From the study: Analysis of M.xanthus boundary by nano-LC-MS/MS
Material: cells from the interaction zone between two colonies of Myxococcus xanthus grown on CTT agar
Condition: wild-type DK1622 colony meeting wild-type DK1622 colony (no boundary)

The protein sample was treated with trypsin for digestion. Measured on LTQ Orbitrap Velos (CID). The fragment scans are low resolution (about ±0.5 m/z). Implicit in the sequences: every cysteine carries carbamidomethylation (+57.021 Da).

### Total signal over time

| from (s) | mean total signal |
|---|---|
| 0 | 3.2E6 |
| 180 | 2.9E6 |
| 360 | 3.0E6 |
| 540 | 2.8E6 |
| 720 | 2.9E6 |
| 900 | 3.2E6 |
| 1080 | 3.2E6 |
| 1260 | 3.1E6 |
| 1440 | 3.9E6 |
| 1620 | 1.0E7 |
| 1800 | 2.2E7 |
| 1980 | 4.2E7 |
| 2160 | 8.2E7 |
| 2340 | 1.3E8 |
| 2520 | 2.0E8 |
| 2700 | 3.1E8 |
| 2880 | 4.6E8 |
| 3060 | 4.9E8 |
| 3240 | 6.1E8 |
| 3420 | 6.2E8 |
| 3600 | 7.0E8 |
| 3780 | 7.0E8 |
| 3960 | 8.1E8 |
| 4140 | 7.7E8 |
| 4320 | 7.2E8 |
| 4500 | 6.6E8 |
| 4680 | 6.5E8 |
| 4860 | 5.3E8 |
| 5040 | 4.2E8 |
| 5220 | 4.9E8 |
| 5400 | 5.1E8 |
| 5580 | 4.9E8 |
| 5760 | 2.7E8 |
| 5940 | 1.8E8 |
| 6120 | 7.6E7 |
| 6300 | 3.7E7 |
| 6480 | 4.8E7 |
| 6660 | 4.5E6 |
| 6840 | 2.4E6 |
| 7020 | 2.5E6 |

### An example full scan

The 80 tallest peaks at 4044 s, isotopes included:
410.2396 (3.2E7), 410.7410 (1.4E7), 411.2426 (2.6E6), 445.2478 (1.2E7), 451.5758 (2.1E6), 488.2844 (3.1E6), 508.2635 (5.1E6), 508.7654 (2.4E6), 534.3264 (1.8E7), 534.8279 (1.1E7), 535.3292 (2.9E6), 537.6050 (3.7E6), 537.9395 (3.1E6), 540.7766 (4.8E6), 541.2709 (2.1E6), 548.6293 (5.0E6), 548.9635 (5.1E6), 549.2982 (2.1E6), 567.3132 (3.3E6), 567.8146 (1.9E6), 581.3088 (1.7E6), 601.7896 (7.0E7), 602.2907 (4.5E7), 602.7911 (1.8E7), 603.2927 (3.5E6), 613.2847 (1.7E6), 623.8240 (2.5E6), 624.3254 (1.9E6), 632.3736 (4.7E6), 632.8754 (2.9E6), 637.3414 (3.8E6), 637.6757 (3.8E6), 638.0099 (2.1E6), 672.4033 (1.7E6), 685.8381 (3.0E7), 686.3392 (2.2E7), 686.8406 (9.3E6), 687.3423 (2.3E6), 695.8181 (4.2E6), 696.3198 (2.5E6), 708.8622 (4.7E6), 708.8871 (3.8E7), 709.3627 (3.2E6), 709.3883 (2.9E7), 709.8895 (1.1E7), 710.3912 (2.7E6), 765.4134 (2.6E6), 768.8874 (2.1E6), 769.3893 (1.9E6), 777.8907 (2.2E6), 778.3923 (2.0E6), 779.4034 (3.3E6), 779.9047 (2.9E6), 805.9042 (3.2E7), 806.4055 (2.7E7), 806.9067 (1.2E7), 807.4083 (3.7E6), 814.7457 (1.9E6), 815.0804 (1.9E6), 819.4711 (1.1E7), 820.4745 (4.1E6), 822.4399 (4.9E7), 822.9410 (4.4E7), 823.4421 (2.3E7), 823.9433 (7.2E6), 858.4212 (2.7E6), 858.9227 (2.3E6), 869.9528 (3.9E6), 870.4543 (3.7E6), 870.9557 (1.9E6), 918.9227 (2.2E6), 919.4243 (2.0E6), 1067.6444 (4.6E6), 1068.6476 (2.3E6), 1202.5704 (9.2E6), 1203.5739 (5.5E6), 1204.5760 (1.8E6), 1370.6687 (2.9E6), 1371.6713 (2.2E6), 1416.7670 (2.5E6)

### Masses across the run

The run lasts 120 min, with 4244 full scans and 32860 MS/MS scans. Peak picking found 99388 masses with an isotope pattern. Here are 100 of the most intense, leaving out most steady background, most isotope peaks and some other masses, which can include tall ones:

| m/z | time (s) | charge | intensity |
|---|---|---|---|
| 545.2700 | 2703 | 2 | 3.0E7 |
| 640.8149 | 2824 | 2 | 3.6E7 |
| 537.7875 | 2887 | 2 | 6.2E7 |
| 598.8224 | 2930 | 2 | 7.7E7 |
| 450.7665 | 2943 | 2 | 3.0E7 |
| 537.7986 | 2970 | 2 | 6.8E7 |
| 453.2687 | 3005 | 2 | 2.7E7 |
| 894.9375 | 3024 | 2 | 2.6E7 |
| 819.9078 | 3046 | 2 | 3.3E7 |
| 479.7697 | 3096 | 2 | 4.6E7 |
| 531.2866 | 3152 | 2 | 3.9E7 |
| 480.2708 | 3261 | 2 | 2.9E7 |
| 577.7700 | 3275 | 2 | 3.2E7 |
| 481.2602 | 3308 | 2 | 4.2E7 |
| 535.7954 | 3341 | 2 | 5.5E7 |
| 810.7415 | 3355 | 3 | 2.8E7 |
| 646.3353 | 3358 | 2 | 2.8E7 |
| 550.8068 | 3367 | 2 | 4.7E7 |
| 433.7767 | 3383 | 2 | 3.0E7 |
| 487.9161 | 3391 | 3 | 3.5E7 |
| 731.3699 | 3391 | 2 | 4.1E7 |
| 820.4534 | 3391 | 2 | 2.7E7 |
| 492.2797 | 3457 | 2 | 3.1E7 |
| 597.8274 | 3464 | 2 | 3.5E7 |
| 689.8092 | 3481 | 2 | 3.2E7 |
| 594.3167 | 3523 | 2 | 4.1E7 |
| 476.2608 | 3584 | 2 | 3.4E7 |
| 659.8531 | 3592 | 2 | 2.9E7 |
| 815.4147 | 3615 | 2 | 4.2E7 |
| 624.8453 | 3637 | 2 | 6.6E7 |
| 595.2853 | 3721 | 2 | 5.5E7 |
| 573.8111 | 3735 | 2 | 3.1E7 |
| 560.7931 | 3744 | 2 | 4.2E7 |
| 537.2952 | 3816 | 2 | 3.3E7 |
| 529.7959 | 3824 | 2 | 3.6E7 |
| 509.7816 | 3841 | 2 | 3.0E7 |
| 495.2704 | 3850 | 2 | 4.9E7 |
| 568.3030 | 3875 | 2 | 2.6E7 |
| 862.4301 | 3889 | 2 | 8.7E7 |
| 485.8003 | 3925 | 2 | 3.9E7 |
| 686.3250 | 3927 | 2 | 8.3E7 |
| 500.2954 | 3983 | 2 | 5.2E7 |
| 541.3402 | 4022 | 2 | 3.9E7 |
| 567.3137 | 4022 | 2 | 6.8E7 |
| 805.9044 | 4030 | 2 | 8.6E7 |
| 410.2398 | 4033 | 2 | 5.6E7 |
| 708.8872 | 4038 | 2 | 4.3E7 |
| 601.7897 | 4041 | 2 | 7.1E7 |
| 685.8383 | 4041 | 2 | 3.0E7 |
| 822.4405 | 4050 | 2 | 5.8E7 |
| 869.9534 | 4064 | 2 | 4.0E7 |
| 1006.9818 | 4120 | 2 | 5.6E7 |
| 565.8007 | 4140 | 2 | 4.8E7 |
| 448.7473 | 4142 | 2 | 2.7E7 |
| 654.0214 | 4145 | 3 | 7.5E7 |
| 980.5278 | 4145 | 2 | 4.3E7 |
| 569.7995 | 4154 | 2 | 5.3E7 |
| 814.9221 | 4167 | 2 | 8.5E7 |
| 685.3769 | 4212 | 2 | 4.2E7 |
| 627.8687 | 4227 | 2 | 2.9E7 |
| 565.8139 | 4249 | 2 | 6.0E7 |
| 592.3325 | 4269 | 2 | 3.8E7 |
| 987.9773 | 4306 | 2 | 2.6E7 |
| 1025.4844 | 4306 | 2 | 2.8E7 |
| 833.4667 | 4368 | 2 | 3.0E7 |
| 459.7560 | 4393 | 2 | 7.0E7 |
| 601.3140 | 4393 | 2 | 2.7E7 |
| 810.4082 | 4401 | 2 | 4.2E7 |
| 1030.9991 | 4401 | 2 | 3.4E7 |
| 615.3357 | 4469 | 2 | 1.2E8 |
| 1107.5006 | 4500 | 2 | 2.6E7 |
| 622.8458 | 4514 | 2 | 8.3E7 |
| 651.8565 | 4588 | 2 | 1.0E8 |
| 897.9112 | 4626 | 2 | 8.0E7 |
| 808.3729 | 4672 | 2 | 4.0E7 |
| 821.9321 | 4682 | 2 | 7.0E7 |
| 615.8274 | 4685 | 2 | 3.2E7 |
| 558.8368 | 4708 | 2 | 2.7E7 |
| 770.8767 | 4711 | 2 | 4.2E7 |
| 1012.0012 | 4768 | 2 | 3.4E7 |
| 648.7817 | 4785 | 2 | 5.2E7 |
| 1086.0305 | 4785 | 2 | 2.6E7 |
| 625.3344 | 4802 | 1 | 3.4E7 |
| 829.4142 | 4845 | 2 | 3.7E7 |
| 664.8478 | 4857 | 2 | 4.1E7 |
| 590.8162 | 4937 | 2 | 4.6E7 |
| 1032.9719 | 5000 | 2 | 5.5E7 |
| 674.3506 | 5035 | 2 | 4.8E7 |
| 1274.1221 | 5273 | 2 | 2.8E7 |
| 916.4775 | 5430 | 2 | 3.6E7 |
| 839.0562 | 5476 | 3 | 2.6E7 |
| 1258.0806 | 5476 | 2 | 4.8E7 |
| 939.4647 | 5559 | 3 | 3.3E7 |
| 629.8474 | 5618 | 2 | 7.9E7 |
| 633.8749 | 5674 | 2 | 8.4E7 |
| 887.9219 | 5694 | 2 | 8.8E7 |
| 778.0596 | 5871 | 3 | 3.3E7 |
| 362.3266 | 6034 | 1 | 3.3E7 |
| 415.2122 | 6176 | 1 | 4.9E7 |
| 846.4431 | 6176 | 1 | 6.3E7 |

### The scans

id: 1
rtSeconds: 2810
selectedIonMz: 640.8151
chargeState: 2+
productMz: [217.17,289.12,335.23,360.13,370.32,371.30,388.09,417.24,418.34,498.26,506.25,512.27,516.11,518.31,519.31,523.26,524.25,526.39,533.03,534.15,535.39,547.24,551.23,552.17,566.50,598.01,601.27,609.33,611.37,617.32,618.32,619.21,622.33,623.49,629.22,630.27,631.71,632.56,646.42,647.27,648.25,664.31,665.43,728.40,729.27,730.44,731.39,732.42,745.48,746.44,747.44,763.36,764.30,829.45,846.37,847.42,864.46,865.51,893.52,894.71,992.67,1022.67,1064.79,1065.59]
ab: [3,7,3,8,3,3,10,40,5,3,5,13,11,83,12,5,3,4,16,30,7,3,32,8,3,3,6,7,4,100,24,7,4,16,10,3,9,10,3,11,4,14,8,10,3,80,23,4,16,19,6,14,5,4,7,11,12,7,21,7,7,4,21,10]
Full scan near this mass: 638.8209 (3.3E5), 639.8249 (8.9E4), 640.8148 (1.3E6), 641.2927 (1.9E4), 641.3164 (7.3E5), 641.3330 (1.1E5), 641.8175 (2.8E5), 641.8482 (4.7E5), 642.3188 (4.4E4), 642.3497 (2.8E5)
Matched peaks:
| m/z | ion |
|---|---|
| 217.17 | b2 |
| 289.12 | y2 |
| 388.09 | b4 |
| 417.24 | y4 |
| 418.34 | y4 isotope |
| 518.31 | y5 |
| 519.31 | y5 isotope |
| 523.26 | a5 |
| 533.03 | y10^2 |
| 534.15 | b5-17 |
| 551.23 | b5 |
| 552.17 | b5 isotope |
| 617.32 | y6 |
| 618.32 | y6 isotope |
| 631.71 | parent-18^2 |
| 646.42 | b6-18 |
| 647.27 | b6-17 |
| 648.25 | b6-17 isotope |
| 664.31 | b6 |
| 665.43 | b6 isotope |
| 730.44 | y7 |
| 731.39 | y7 isotope |
| 746.44 | b7-17 |
| 747.44 | b7-17 isotope |
| 763.36 | b7 |
| 764.30 | b7 isotope |
| 846.37 | b8-18 |
| 847.42 | b8-17 |
| 864.46 | b8 |
| 865.51 | b8 isotope |
| 893.52 | y8 |
| 894.71 | y8 isotope |
Putative peptide: SEGNYIVTGANR
Match probability: 99%

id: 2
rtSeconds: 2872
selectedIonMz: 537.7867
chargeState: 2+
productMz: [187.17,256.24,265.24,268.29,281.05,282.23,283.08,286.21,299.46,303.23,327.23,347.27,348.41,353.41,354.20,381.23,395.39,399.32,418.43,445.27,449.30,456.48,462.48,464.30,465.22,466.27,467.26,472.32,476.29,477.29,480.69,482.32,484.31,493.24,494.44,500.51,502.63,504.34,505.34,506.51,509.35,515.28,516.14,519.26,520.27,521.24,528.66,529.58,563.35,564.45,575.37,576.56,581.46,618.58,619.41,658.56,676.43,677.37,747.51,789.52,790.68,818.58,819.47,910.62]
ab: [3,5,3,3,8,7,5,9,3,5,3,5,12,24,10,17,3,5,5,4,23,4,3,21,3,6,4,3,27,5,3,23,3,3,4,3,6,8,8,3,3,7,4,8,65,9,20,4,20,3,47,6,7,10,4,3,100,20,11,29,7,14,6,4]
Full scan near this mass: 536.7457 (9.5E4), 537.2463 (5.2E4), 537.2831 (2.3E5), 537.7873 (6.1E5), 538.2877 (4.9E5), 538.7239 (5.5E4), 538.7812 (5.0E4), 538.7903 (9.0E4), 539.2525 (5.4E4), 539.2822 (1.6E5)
Matched peaks:
| m/z | ion |
|---|---|
| 187.17 | b2 |
| 268.29 | b3-18 |
| 286.21 | b3 |
| 347.27 | y3 |
| 381.23 | b4-18 |
| 399.32 | b4 |
| 464.30 | y9-18^2 |
| 472.32 | a5 |
| 476.29 | y4 |
| 477.29 | y4 isotope |
| 482.32 | b5-18 |
| 528.66 | parent-18^2 |
| 575.37 | y5 |
| 576.56 | y5 isotope |
| 581.46 | b6-18 |
| 676.43 | y6 |
| 677.37 | y6 isotope |
| 789.52 | y7 |
| 790.68 | y7 isotope |
Putative peptide: EGVITVEEAK
Match probability: 99%

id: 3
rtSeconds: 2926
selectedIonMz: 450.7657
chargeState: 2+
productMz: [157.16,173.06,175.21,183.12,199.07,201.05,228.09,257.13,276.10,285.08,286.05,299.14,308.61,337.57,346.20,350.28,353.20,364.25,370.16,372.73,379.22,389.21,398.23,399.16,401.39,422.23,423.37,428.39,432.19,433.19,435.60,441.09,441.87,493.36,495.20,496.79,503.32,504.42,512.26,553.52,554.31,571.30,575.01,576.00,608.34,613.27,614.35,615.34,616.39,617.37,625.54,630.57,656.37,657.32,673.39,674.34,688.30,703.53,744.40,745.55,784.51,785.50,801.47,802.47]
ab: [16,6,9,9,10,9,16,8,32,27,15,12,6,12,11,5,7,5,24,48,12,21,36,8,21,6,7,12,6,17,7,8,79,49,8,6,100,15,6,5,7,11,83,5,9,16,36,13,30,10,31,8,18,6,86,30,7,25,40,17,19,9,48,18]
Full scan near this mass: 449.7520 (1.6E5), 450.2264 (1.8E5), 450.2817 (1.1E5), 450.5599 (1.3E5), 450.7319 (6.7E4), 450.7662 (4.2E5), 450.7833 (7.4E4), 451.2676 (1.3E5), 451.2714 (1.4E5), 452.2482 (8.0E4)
Matched peaks:
| m/z | ion |
|---|---|
| 157.16 | b2 |
| 175.21 | y1 |
| 228.09 | b3 |
| 257.13 | a4 |
| 276.10 | y2 |
| 285.08 | b4 |
| 308.61 | y5^2 |
| 372.73 | y7^2 |
| 389.21 | y3 |
| 398.23 | b5 |
| 399.16 | b5 isotope |
| 401.39 | y8^2 |
| 441.87 | parent-18^2 |
| 495.20 | b6-17 |
| 503.32 | y4 |
| 504.42 | y4 isotope |
| 512.26 | b6 |
| 608.34 | b7-17 |
| 616.39 | y5 |
| 617.37 | y5 isotope |
| 656.37 | y6-17 |
| 657.32 | y6-17 isotope |
| 673.39 | y6 |
| 674.34 | y6 isotope |
| 744.40 | y7 |
| 745.55 | y7 isotope |
| 801.47 | y8 |
| 802.47 | y8 isotope |
Putative peptide: VGAGLNITR
Match probability: 99%

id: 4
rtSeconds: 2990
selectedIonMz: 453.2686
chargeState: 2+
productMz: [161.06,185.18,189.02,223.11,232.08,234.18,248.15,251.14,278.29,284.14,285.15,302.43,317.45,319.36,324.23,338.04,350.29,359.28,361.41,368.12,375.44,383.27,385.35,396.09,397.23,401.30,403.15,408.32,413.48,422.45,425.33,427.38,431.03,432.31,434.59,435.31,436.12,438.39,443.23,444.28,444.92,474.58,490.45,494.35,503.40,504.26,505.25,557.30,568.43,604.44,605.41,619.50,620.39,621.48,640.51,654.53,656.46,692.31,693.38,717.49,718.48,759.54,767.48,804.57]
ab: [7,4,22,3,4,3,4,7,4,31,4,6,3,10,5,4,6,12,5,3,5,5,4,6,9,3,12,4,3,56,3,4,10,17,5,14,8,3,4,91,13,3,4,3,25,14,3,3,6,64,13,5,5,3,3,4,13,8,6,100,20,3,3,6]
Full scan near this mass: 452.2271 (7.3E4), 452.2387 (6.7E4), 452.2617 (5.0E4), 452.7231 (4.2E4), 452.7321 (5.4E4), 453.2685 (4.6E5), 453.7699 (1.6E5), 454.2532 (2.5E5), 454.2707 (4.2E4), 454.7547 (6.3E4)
Matched peaks:
| m/z | ion |
|---|---|
| 161.06 | a2 |
| 189.02 | b2 |
| 248.15 | y2 |
| 284.14 | b3-18 |
| 359.28 | y7^2 |
| 361.41 | y3 |
| 403.15 | b4 |
| 432.31 | y4 |
| 444.28 | parent-18^2 |
| 503.40 | y5 |
| 604.44 | y6 |
| 605.41 | y6 isotope |
| 717.49 | y7 |
| 718.48 | y7 isotope |
| 759.54 | b8 |
| 804.57 | y8 |
Putative peptide: TSLTAAITK
Match probability: 99%

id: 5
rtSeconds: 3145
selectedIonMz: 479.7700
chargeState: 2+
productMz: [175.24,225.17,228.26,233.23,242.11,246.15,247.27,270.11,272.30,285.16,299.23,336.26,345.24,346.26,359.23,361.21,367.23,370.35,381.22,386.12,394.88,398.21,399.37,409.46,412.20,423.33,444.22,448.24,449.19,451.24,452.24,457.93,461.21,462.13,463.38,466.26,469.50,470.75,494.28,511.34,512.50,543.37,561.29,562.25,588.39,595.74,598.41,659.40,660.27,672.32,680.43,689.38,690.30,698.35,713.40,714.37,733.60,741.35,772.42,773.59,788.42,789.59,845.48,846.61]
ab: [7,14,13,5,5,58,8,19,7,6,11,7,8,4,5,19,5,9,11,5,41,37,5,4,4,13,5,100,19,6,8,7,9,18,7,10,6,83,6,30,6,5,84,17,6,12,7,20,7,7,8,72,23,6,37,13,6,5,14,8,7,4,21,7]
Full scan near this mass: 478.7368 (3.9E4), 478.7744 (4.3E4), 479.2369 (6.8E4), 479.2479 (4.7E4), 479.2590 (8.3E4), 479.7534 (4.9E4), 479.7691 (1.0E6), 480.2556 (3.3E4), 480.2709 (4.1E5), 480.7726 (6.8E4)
Matched peaks:
| m/z | ion |
|---|---|
| 175.24 | y1 |
| 242.11 | a3 |
| 246.15 | y2 |
| 270.11 | b3 |
| 345.24 | y6^2 |
| 361.21 | y3 |
| 381.22 | b4-17 |
| 394.88 | y7^2 |
| 398.21 | b4 |
| 399.37 | b4 isotope |
| 423.33 | y8^2 |
| 448.24 | y4 |
| 449.19 | y4 isotope |
| 470.75 | parent-18^2 |
| 494.28 | b5-17 |
| 511.34 | b5 |
| 512.50 | b5 isotope |
| 543.37 | y5-18 |
| 561.29 | y5 |
| 562.25 | y5 isotope |
| 598.41 | b6 |
| 672.32 | y6-17 |
| 689.38 | y6 |
| 690.30 | y6 isotope |
| 713.40 | b7 |
| 714.37 | b7 isotope |
| 788.42 | y7 |
| 789.59 | y7 isotope |
| 845.48 | y8 |
| 846.61 | y8 isotope |
Putative peptide: LGVQLSDAR
Match probability: 99%

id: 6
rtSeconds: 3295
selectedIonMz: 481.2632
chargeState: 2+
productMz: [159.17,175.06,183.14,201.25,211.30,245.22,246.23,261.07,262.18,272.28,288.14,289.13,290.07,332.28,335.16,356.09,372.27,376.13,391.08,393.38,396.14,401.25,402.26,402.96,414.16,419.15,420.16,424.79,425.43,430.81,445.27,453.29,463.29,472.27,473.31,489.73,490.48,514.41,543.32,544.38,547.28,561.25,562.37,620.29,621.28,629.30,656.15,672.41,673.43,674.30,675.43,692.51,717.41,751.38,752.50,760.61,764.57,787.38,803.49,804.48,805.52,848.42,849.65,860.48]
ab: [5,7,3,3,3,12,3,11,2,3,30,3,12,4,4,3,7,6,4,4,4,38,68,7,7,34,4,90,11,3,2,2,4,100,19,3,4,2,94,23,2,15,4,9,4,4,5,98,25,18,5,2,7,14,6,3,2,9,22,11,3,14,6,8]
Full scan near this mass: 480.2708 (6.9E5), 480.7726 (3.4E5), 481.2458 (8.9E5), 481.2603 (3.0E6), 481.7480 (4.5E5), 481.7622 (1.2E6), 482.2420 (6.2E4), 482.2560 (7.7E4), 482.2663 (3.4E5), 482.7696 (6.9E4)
Matched peaks:
| m/z | ion |
|---|---|
| 159.17 | b2 |
| 175.06 | y1 |
| 288.14 | y2 |
| 290.07 | b3 |
| 401.25 | y3 |
| 402.26 | y7^2 |
| 419.15 | b4 |
| 420.16 | b4 isotope |
| 543.32 | y5 |
| 544.38 | y5 isotope |
| 561.25 | b6 |
| 562.37 | b6 isotope |
| 672.41 | y6 |
| 673.43 | y6 isotope |
| 674.30 | b7 |
| 675.43 | b7 isotope |
| 787.38 | b8 |
| 803.49 | y7 |
| 804.48 | y7 isotope |
| 860.48 | y8 |
Putative peptide: TGMEAAIIR
Match probability: 99%

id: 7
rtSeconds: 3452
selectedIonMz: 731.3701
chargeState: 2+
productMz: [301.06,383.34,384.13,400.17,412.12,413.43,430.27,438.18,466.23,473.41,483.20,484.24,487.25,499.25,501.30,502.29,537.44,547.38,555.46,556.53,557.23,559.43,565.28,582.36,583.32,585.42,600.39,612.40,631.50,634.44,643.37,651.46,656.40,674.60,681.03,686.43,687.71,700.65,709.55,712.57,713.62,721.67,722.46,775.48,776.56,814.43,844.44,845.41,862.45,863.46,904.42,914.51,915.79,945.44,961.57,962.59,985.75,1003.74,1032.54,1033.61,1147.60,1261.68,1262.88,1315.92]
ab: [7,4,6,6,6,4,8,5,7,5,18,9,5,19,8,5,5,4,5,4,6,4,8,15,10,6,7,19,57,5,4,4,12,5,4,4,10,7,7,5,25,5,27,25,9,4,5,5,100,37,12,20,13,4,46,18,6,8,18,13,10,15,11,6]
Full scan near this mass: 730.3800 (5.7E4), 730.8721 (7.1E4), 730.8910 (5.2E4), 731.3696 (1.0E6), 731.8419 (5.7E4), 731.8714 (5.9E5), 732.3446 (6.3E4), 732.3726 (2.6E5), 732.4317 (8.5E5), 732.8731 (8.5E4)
Matched peaks:
| m/z | ion |
|---|---|
| 430.27 | b4 |
| 483.20 | b5-18 |
| 499.25 | y4 |
| 501.30 | b5 |
| 582.36 | b6-18 |
| 600.39 | b6 |
| 612.40 | y5 |
| 631.50 | y11^2 |
| 681.03 | y12^2 |
| 722.46 | parent-18^2 |
| 775.48 | y6 |
| 776.56 | y6 isotope |
| 844.44 | y7-18 |
| 862.45 | y7 |
| 863.46 | y7 isotope |
| 945.44 | b9-18 |
| 961.57 | y8 |
| 962.59 | y8 isotope |
| 1032.54 | y9 |
| 1033.61 | y9 isotope |
| 1147.60 | y10 |
| 1261.68 | y11 |
| 1262.88 | y11 isotope |
Putative peptide: TVNDAVSYINTHK
Match probability: 99%

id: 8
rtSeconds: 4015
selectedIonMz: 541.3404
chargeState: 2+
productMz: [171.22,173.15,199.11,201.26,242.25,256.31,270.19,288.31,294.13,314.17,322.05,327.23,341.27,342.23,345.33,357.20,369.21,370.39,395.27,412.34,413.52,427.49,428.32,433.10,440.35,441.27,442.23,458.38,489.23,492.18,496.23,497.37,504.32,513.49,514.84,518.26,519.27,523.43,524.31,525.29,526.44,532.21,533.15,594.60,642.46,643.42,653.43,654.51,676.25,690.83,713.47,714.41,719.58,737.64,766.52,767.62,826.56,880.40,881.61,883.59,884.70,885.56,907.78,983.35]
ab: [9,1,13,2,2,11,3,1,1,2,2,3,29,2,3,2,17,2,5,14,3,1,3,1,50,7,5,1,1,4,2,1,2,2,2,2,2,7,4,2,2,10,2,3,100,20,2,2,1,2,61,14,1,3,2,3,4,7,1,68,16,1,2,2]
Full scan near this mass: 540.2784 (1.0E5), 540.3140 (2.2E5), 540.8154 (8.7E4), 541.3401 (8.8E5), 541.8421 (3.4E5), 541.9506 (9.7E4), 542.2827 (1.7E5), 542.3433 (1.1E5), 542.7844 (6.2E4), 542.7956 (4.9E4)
Matched peaks:
| m/z | ion |
|---|---|
| 171.22 | a2 |
| 199.11 | b2 |
| 256.31 | b3 |
| 270.19 | y2-18 |
| 327.23 | y3-18 |
| 341.27 | a4 |
| 345.33 | y3 |
| 357.20 | y7^2 |
| 369.21 | b4 |
| 370.39 | b4 isotope |
| 412.34 | a5 |
| 440.35 | b5 |
| 532.21 | parent-18^2 |
| 642.46 | y6 |
| 643.42 | y6 isotope |
| 713.47 | y7 |
| 714.41 | y7 isotope |
| 737.64 | b8 |
| 826.56 | y8 |
| 883.59 | y9 |
| 884.70 | y9 isotope |
Putative peptide: VVGLAPSIGIR
Match probability: 99%

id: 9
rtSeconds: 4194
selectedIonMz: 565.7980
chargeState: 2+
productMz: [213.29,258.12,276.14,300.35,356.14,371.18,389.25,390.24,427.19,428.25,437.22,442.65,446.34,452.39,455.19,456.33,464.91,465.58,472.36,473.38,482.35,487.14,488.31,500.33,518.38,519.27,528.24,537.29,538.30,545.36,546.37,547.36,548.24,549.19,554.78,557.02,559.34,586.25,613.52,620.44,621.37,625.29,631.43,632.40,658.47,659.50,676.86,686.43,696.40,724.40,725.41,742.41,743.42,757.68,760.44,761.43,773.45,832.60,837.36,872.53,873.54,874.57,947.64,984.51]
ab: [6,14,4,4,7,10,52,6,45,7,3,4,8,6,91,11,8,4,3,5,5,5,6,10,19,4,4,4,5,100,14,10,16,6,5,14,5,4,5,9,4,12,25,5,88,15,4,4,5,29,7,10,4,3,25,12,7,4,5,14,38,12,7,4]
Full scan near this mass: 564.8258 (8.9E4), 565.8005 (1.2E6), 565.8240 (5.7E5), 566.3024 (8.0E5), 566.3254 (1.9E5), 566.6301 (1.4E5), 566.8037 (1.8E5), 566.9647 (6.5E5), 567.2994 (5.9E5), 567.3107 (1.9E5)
Matched peaks:
| m/z | ion |
|---|---|
| 258.12 | y2-18 |
| 276.14 | y2 |
| 356.14 | b3-18 |
| 371.18 | y3-18 |
| 389.25 | y3 |
| 390.24 | y3 isotope |
| 455.19 | b4-18 |
| 456.33 | b4-18 isotope |
| 488.31 | y4 |
| 528.24 | y5-17 |
| 545.36 | y5 |
| 546.37 | y5 isotope |
| 557.02 | parent-18^2 |
| 586.25 | b5 |
| 625.29 | b6-18 |
| 658.47 | y6 |
| 659.50 | y6 isotope |
| 724.40 | b7-18 |
| 725.41 | b7-18 isotope |
| 742.41 | b7 |
| 743.42 | b7 isotope |
| 837.36 | b8-18 |
| 872.53 | y8 |
Putative peptide: EEDVLGVIEK
Match probability: 99%

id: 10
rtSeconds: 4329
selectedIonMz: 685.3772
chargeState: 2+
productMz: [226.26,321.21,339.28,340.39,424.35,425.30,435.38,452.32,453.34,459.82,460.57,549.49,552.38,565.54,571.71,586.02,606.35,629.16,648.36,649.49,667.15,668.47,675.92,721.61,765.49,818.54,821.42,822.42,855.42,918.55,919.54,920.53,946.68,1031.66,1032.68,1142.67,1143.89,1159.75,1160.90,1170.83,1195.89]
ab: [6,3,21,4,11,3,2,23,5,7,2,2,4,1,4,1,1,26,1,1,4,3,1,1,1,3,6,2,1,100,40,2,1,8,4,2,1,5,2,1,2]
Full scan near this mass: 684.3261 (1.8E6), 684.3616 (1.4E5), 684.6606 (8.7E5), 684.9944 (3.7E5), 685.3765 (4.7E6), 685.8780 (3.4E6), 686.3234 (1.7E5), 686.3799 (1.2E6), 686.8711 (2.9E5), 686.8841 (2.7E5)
Matched peaks:
| m/z | ion |
|---|---|
| 321.21 | b3-18 |
| 339.28 | b3 |
| 424.35 | a4 |
| 452.32 | b4 |
| 453.34 | b4 isotope |
| 459.82 | y8^2 |
| 552.38 | y4 |
| 629.16 | y11^2 |
| 818.54 | b8 |
| 821.42 | y7 |
| 822.42 | y7 isotope |
| 918.55 | y8 |
| 919.54 | y8 isotope |
| 1031.66 | y9 |
| 1032.68 | y9 isotope |
| 1159.75 | y10 |
| 1160.90 | y10 isotope |
Putative peptide: IPQLPPGDYTLR
Match probability: 99%

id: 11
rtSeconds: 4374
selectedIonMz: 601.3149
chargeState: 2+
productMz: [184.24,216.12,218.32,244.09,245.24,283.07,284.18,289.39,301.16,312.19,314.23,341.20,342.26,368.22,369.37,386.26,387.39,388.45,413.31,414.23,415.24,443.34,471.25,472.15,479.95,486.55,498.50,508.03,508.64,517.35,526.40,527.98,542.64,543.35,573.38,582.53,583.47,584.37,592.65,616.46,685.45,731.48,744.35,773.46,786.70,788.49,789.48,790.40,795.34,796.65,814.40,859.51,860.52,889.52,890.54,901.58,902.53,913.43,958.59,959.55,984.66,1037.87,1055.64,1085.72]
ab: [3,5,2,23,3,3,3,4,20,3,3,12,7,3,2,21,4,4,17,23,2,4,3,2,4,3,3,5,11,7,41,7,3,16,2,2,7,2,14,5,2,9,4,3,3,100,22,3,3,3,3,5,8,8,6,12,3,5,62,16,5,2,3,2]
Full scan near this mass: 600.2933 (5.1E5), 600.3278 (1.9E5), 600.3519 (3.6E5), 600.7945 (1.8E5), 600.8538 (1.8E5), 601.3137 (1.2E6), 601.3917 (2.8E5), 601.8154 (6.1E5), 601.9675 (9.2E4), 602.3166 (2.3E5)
Matched peaks:
| m/z | ion |
|---|---|
| 216.12 | a2 |
| 218.32 | y2 |
| 244.09 | b2 |
| 283.07 | b3-18 |
| 301.16 | b3 |
| 386.26 | a4 |
| 414.23 | b4 |
| 415.24 | b4 isotope |
| 443.34 | a5 |
| 471.25 | b5 |
| 517.35 | y5 |
| 592.65 | parent-18^2 |
| 616.46 | y6 |
| 685.45 | b7 |
| 731.48 | y7 |
| 788.49 | y8 |
| 789.48 | y8 isotope |
| 814.40 | b8 |
| 901.58 | y9 |
| 902.53 | y9 isotope |
| 913.43 | b9 |
| 958.59 | y10 |
| 959.55 | y10 isotope |
| 984.66 | b10 |
| 1055.64 | b11 |
Putative peptide: GWGIGDVEVAAK
Match probability: 99%

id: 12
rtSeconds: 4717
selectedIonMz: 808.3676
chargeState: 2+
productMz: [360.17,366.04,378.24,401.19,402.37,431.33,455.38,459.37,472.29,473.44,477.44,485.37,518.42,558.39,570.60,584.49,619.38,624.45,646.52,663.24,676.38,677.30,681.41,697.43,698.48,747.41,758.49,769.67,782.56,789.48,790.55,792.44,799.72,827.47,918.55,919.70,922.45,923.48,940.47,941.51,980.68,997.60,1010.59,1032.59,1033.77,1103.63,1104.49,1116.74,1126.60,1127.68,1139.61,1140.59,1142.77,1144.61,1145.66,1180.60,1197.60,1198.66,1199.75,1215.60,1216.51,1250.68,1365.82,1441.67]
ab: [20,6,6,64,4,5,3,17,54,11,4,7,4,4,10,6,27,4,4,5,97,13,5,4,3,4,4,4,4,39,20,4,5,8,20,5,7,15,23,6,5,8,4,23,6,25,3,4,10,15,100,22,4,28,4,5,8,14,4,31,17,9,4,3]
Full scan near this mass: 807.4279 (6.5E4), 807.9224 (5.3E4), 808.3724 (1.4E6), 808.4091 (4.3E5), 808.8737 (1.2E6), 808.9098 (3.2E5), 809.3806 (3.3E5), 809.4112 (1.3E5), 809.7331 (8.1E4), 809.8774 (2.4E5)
Matched peaks:
| m/z | ion |
|---|---|
| 366.04 | b3 |
| 401.19 | y3 |
| 402.37 | y3 isotope |
| 455.38 | y4-17 |
| 472.29 | y4 |
| 473.44 | y4 isotope |
| 485.37 | a4 |
| 619.38 | y5 |
| 676.38 | y6 |
| 677.30 | y6 isotope |
| 681.41 | b6-17 |
| 789.48 | y7 |
| 790.55 | y7 isotope |
| 827.47 | b7 |
| 918.55 | y8 |
| 919.70 | y8 isotope |
| 922.45 | b8-18 |
| 923.48 | b8-17 |
| 940.47 | b8 |
| 941.51 | b8 isotope |
| 997.60 | b9 |
| 1032.59 | y9 |
| 1033.77 | y9 isotope |
| 1103.63 | y10 |
| 1104.49 | y10 isotope |
| 1126.60 | b10-18 |
| 1144.61 | b10 |
| 1145.66 | b10 isotope |
| 1197.60 | b11-18 |
| 1198.66 | b11-17 |
| 1199.75 | b11-17 isotope |
| 1215.60 | b11 |
| 1216.51 | b11 isotope |
| 1250.68 | y11 |
| 1365.82 | y12 |
| 1441.67 | b13 |
Putative peptide: YSDFANEIGFAPER
Match probability: 99%

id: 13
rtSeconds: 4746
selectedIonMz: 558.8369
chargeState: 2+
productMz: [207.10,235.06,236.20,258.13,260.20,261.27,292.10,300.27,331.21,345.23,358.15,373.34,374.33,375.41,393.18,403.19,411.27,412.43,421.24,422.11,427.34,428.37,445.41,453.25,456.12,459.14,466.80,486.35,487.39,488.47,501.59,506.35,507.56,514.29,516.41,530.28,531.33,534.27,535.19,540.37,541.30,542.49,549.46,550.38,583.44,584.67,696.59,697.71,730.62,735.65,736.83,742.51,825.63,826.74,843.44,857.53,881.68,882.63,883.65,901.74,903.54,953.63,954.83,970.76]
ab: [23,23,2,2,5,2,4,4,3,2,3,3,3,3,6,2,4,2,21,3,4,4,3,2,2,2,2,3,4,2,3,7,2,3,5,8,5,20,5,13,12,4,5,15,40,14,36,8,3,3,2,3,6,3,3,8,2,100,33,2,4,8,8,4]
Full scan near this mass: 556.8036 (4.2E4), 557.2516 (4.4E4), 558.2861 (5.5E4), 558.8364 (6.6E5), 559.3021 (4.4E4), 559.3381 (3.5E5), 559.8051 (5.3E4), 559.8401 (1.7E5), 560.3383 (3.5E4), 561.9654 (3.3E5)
Matched peaks:
| m/z | ion |
|---|---|
| 207.10 | a2 |
| 235.06 | b2 |
| 260.20 | y2 |
| 292.10 | b3 |
| 373.34 | y3 |
| 393.18 | a4 |
| 403.19 | b4-18 |
| 421.24 | b4 |
| 422.11 | b4 isotope |
| 486.35 | y4 |
| 534.27 | b5 |
| 535.19 | b5 isotope |
| 583.44 | y5 |
| 696.59 | y6 |
| 697.71 | y6 isotope |
| 825.63 | y7 |
| 826.74 | y7 isotope |
| 857.53 | b8 |
| 882.63 | y8 |
| 883.65 | y8 isotope |
| 953.63 | y9 |
Putative peptide: YAGEIPLILK
Match probability: 99%

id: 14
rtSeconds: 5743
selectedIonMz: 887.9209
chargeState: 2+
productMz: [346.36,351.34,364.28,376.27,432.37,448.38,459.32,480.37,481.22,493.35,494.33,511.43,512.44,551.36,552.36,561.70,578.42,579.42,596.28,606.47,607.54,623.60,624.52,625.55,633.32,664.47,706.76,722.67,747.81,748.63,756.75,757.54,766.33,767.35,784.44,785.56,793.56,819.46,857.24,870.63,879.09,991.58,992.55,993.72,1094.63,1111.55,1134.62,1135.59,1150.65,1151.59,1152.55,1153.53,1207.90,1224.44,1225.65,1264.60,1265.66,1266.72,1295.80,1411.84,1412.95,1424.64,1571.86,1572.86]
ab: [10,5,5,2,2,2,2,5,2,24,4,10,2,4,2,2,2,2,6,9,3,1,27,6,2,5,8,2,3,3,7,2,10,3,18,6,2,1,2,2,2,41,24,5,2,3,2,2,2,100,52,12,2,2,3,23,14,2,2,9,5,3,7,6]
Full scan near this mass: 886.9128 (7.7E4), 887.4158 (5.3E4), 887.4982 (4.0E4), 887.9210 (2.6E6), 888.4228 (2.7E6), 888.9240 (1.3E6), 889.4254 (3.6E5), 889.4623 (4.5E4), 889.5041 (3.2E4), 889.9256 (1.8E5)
Matched peaks:
| m/z | ion |
|---|---|
| 346.36 | b3-18 |
| 351.34 | y3 |
| 364.28 | b3 |
| 480.37 | y4 |
| 493.35 | b4-18 |
| 511.43 | b4 |
| 512.44 | b4 isotope |
| 551.36 | y5 |
| 606.47 | b5-18 |
| 607.54 | b5-18 isotope |
| 624.52 | b5 |
| 625.55 | b5 isotope |
| 664.47 | y6 |
| 706.76 | y12^2 |
| 766.33 | b6-18 |
| 767.35 | b6-18 isotope |
| 784.44 | b6 |
| 785.56 | b6 isotope |
| 991.58 | y9 |
| 992.55 | y9 isotope |
| 1111.55 | b9 |
| 1151.59 | y10 |
| 1152.55 | y10 isotope |
| 1264.60 | y11 |
| 1265.66 | y11 isotope |
| 1295.80 | b11 |
| 1411.84 | y12 |
| 1412.95 | y12 isotope |
| 1424.64 | b12 |
| 1571.86 | b13 |
| 1572.86 | b13 isotope |
Putative peptide: DFTFICPTEIAEFGK
Match probability: 99%

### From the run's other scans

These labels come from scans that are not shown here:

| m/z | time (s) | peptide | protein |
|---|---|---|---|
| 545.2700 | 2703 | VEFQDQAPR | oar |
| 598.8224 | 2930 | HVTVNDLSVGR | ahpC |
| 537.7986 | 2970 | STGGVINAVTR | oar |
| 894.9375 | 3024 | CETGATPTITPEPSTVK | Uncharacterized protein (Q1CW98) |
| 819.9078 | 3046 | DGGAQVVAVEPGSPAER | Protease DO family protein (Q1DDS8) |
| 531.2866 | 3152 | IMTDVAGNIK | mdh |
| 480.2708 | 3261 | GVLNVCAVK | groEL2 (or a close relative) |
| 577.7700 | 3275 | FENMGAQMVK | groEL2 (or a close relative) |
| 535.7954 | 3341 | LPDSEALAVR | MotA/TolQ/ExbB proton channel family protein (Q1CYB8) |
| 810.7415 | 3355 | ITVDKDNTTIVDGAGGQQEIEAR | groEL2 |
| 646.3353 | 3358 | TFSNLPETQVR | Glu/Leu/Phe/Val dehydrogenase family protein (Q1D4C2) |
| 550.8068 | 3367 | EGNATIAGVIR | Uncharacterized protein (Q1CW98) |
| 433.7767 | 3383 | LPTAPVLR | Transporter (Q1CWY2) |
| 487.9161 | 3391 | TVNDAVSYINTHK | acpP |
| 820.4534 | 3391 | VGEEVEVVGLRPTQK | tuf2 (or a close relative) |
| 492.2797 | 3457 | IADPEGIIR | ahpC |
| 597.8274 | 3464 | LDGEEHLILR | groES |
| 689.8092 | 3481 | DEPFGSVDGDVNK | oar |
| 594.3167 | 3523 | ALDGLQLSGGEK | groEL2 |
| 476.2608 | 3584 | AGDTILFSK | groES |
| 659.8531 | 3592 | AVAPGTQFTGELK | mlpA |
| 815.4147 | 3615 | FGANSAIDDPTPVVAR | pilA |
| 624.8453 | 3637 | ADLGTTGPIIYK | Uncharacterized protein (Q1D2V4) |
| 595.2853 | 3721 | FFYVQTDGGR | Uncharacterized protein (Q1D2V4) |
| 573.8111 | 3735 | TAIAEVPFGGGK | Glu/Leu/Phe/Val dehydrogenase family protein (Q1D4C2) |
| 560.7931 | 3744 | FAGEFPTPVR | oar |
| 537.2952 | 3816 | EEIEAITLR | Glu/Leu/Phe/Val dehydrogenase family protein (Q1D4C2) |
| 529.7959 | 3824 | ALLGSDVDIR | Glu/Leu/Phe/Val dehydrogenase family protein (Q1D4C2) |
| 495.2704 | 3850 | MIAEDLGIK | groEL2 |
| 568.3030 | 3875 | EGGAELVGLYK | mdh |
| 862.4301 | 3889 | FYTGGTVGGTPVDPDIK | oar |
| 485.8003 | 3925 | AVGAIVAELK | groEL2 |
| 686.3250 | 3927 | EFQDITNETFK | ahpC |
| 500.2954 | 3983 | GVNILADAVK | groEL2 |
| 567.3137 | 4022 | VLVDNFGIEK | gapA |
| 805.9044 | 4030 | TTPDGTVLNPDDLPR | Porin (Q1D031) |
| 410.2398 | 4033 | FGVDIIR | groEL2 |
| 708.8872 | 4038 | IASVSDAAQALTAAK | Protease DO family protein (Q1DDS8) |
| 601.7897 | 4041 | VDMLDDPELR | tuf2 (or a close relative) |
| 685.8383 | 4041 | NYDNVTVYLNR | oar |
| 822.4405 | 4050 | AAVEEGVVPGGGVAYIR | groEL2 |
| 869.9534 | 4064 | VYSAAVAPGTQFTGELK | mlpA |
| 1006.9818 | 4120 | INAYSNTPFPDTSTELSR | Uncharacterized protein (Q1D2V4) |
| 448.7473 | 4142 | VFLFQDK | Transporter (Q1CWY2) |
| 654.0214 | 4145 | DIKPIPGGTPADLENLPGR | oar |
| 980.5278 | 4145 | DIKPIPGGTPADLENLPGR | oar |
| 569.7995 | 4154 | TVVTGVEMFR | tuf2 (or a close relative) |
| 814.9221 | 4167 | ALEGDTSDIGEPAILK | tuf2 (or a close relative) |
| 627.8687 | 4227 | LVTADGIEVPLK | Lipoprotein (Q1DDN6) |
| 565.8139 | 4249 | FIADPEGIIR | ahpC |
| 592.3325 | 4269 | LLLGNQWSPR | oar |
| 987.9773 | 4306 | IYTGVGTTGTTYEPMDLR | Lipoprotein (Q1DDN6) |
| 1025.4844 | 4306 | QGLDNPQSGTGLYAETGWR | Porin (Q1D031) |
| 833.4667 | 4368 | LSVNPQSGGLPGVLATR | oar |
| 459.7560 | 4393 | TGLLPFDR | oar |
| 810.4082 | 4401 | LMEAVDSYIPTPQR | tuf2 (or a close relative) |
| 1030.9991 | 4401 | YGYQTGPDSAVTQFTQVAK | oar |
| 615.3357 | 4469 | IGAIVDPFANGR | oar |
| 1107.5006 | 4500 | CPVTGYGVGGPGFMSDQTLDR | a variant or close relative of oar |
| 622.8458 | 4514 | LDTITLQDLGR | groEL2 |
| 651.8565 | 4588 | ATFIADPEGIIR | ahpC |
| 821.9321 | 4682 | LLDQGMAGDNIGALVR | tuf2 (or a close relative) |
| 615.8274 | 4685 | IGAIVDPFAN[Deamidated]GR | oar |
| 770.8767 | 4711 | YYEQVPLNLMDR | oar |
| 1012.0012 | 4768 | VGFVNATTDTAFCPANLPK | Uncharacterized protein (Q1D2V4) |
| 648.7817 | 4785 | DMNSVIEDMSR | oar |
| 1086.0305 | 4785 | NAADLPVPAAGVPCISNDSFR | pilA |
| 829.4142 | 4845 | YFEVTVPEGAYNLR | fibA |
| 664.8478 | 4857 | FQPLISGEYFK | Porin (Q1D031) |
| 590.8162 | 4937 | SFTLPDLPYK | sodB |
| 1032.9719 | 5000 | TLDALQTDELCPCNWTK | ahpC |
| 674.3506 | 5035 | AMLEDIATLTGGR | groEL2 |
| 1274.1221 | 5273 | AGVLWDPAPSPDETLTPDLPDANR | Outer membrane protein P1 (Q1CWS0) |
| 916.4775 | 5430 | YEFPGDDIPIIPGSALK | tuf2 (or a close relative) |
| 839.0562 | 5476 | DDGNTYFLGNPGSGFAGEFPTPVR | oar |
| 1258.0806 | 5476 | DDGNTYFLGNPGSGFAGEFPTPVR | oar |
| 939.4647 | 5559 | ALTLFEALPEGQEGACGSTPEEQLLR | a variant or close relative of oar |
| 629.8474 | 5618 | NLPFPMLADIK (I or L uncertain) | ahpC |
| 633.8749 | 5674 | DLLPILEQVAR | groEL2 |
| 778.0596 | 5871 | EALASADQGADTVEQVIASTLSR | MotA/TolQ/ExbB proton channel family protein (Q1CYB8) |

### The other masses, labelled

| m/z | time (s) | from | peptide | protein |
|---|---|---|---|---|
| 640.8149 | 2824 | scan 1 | SEGNYIVTGANR | Uncharacterized protein (Q1D2V4) |
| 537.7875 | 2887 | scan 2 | EGVITVEEAK | groEL2 (or a close relative) |
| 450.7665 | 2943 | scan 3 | VGAGLNITR | Outer membrane protein P1 (Q1CWS0) |
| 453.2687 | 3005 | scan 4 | TSLTAAITK | tuf2 (or a close relative) |
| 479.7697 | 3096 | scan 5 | LGVQLSDAR | Protease DO family protein (Q1DDS8) |
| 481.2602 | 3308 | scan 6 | TGMEAAIIR | MotA/TolQ/ExbB proton channel family protein (Q1CYB8) |
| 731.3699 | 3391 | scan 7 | TVNDAVSYINTHK | acpP |
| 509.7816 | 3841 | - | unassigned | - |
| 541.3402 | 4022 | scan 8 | VVGLAPSIGIR | Outer membrane protein beta-barrel domain-containing protein (Q1D9I7) |
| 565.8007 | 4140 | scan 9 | EEDVLGVIEK | groES |
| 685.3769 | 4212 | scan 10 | IPQLPPGDYTLR | oar |
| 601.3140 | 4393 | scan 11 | GWGIGDVEVAAK | Transporter (Q1CWY2) |
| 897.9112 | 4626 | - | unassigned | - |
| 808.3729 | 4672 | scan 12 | YSDFANEIGFAPER | pilA |
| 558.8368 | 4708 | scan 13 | YAGEIPLILK | fructose-bisphosphate aldolase (Q1D5Z8) |
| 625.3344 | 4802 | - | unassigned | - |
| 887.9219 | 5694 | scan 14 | DFTFICPTEIAEFGK | ahpC |
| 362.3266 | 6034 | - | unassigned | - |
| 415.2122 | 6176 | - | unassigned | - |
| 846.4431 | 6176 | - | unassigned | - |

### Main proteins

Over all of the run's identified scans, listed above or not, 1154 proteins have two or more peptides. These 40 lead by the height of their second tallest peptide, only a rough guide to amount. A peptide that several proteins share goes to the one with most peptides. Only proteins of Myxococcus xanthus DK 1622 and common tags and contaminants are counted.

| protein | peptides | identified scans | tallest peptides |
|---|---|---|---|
| Alkyl hydroperoxide reductase C (ahpC, Q1DC07) | 41 | 144 | 1.0E8 8.8E7 8.3E7 |
| TonB-dependent transporter Oar (oar, P38370) | 210 | 599 | 1.2E8 8.7E7 7.5E7 |
| Chaperonin GroEL 2 (groEL2, Q1D2S1) | 67 | 270 | 8.4E7 8.3E7 6.2E7 |
| Elongation factor Tu 2 (tuf2, Q1D776) (or a close relative) | 37 | 165 | 8.5E7 7.1E7 7.0E7 |
| Uncharacterized protein (MXAN_4860, Q1D2V4) | 17 | 60 | 6.6E7 5.6E7 5.5E7 |
| Protease DO family protein (MXAN_0934, Q1DDS8) | 24 | 48 | 4.6E7 4.3E7 3.3E7 |
| MotA/TolQ/ExbB proton channel family protein (MXAN_6483, Q1CYB8) | 14 | 37 | 5.5E7 4.2E7 3.3E7 |
| Porin (MXAN_5855, Q1D031) | 51 | 142 | 8.6E7 4.1E7 2.8E7 |
| Type IV major pilin protein PilA (pilA, Q59589) | 17 | 47 | 4.2E7 4.0E7 2.6E7 |
| Co-chaperonin GroES (groES, Q1D2S2) | 6 | 23 | 4.8E7 3.5E7 3.4E7 |
| Glu/Leu/Phe/Val dehydrogenase family protein (MXAN_4327, Q1D4C2) | 40 | 64 | 3.6E7 3.3E7 3.1E7 |
| Outer membrane protein P1 (MXAN_7040, Q1CWS0) | 53 | 103 | 3.8E7 3.0E7 2.8E7 |
| Putative lipoprotein MlpA (mlpA, P38371) | 42 | 86 | 4.0E7 2.9E7 2.5E7 |
| Transporter (MXAN_6976, Q1CWY2) | 32 | 72 | 3.0E7 2.7E7 2.7E7 |
| Malate dehydrogenase (mdh, Q6ZZC6) | 35 | 73 | 3.9E7 2.6E7 2.0E7 |
| Uncharacterized protein (MXAN_7212, Q1CW98) | 9 | 38 | 4.7E7 2.6E7 5.9E6 |
| Lipoprotein (MXAN_0976, Q1DDN6) | 16 | 27 | 2.9E7 2.6E7 1.8E7 |
| Glyceraldehyde-3-phosphate dehydrogenase (gapA, Q1D8J1) | 33 | 69 | 6.8E7 2.5E7 2.2E7 |
| Aldehyde dehydrogenase family protein (MXAN_5040, Q1D2C8) | 51 | 84 | 2.4E7 2.3E7 2.1E7 |
| Matrix-associated zinc metalloprotease FibA (fibA, Q1CZD2) | 30 | 61 | 3.7E7 2.3E7 2.1E7 |
| Peptidyl-prolyl cis-trans isomerase (MXAN_7110, Q1CWK0) | 19 | 30 | 2.5E7 2.3E7 1.8E7 |
| Chaperonin GroEL 1 (groEL1, Q1D3Y5) | 30 | 89 | 2.4E7 2.1E7 1.8E7 |
| Lipoprotein (MXAN_7039, Q1CWS1) | 84 | 126 | 2.1E7 2.0E7 2.0E7 |
| fructose-bisphosphate aldolase (MXAN_3743, Q1D5Z8) | 30 | 46 | 2.7E7 2.0E7 1.8E7 |
| Protein ImpD (MXAN_4809, Q1D303) | 19 | 39 | 2.3E7 1.9E7 1.5E7 |
| Citrate synthase (gltA, Q1D6L0) | 23 | 38 | 2.4E7 1.9E7 1.6E7 |
| glutathione transferase (MXAN_1427, Q1DCD9) | 14 | 21 | 2.1E7 1.9E7 1.5E7 |
| Phosphoenolpyruvate carboxykinase [GTP] (pckG, Q1DCV2) | 52 | 82 | 1.9E7 1.8E7 1.3E7 |
| Cys/Met metabolism PLP-dependent enzyme (MXAN_2035, Q1DAQ9) | 27 | 60 | 1.9E7 1.8E7 1.7E7 |
| Dihydrolipoyl dehydrogenase (lpdA, Q1D4M9) | 25 | 51 | 1.9E7 1.8E7 1.4E7 |
| Isocitrate dehydrogenase [NADP] (icd, Q1D6J3) | 22 | 40 | 2.3E7 1.8E7 1.5E7 |
| Antifreeze protein (MXAN_5582, Q1D0V2) | 17 | 24 | 2.0E7 1.8E7 1.5E7 |
| Trypsin (P00761, Sus scrofa), a common contaminant | 14 | 38 | 3.6E7 1.6E7 1.4E7 |
| Lipoprotein (MXAN_4900, Q1D2R6) | 39 | 66 | 1.9E7 1.5E7 1.2E7 |
| Myo-inositol-1-phosphate synthase (MXAN_0452, Q1DF51) | 29 | 46 | 1.9E7 1.5E7 9.0E6 |
| Lipoprotein (MXAN_7199, Q1CWB1) | 18 | 29 | 1.6E7 1.5E7 4.4E6 |
| Nucleoside diphosphate kinase (ndk, Q1D6I7) | 14 | 28 | 1.7E7 1.5E7 3.1E6 |
| Thioredoxin (trx, Q1D902) | 7 | 10 | 2.1E7 1.5E7 1.3E7 |
| Conserved domain protein (MXAN_5024, Q1D2E4) | 45 | 67 | 2.0E7 1.4E7 1.3E7 |
| Lipoprotein (MXAN_4966, Q1D2K1) | 29 | 37 | 1.6E7 1.3E7 1.1E7 |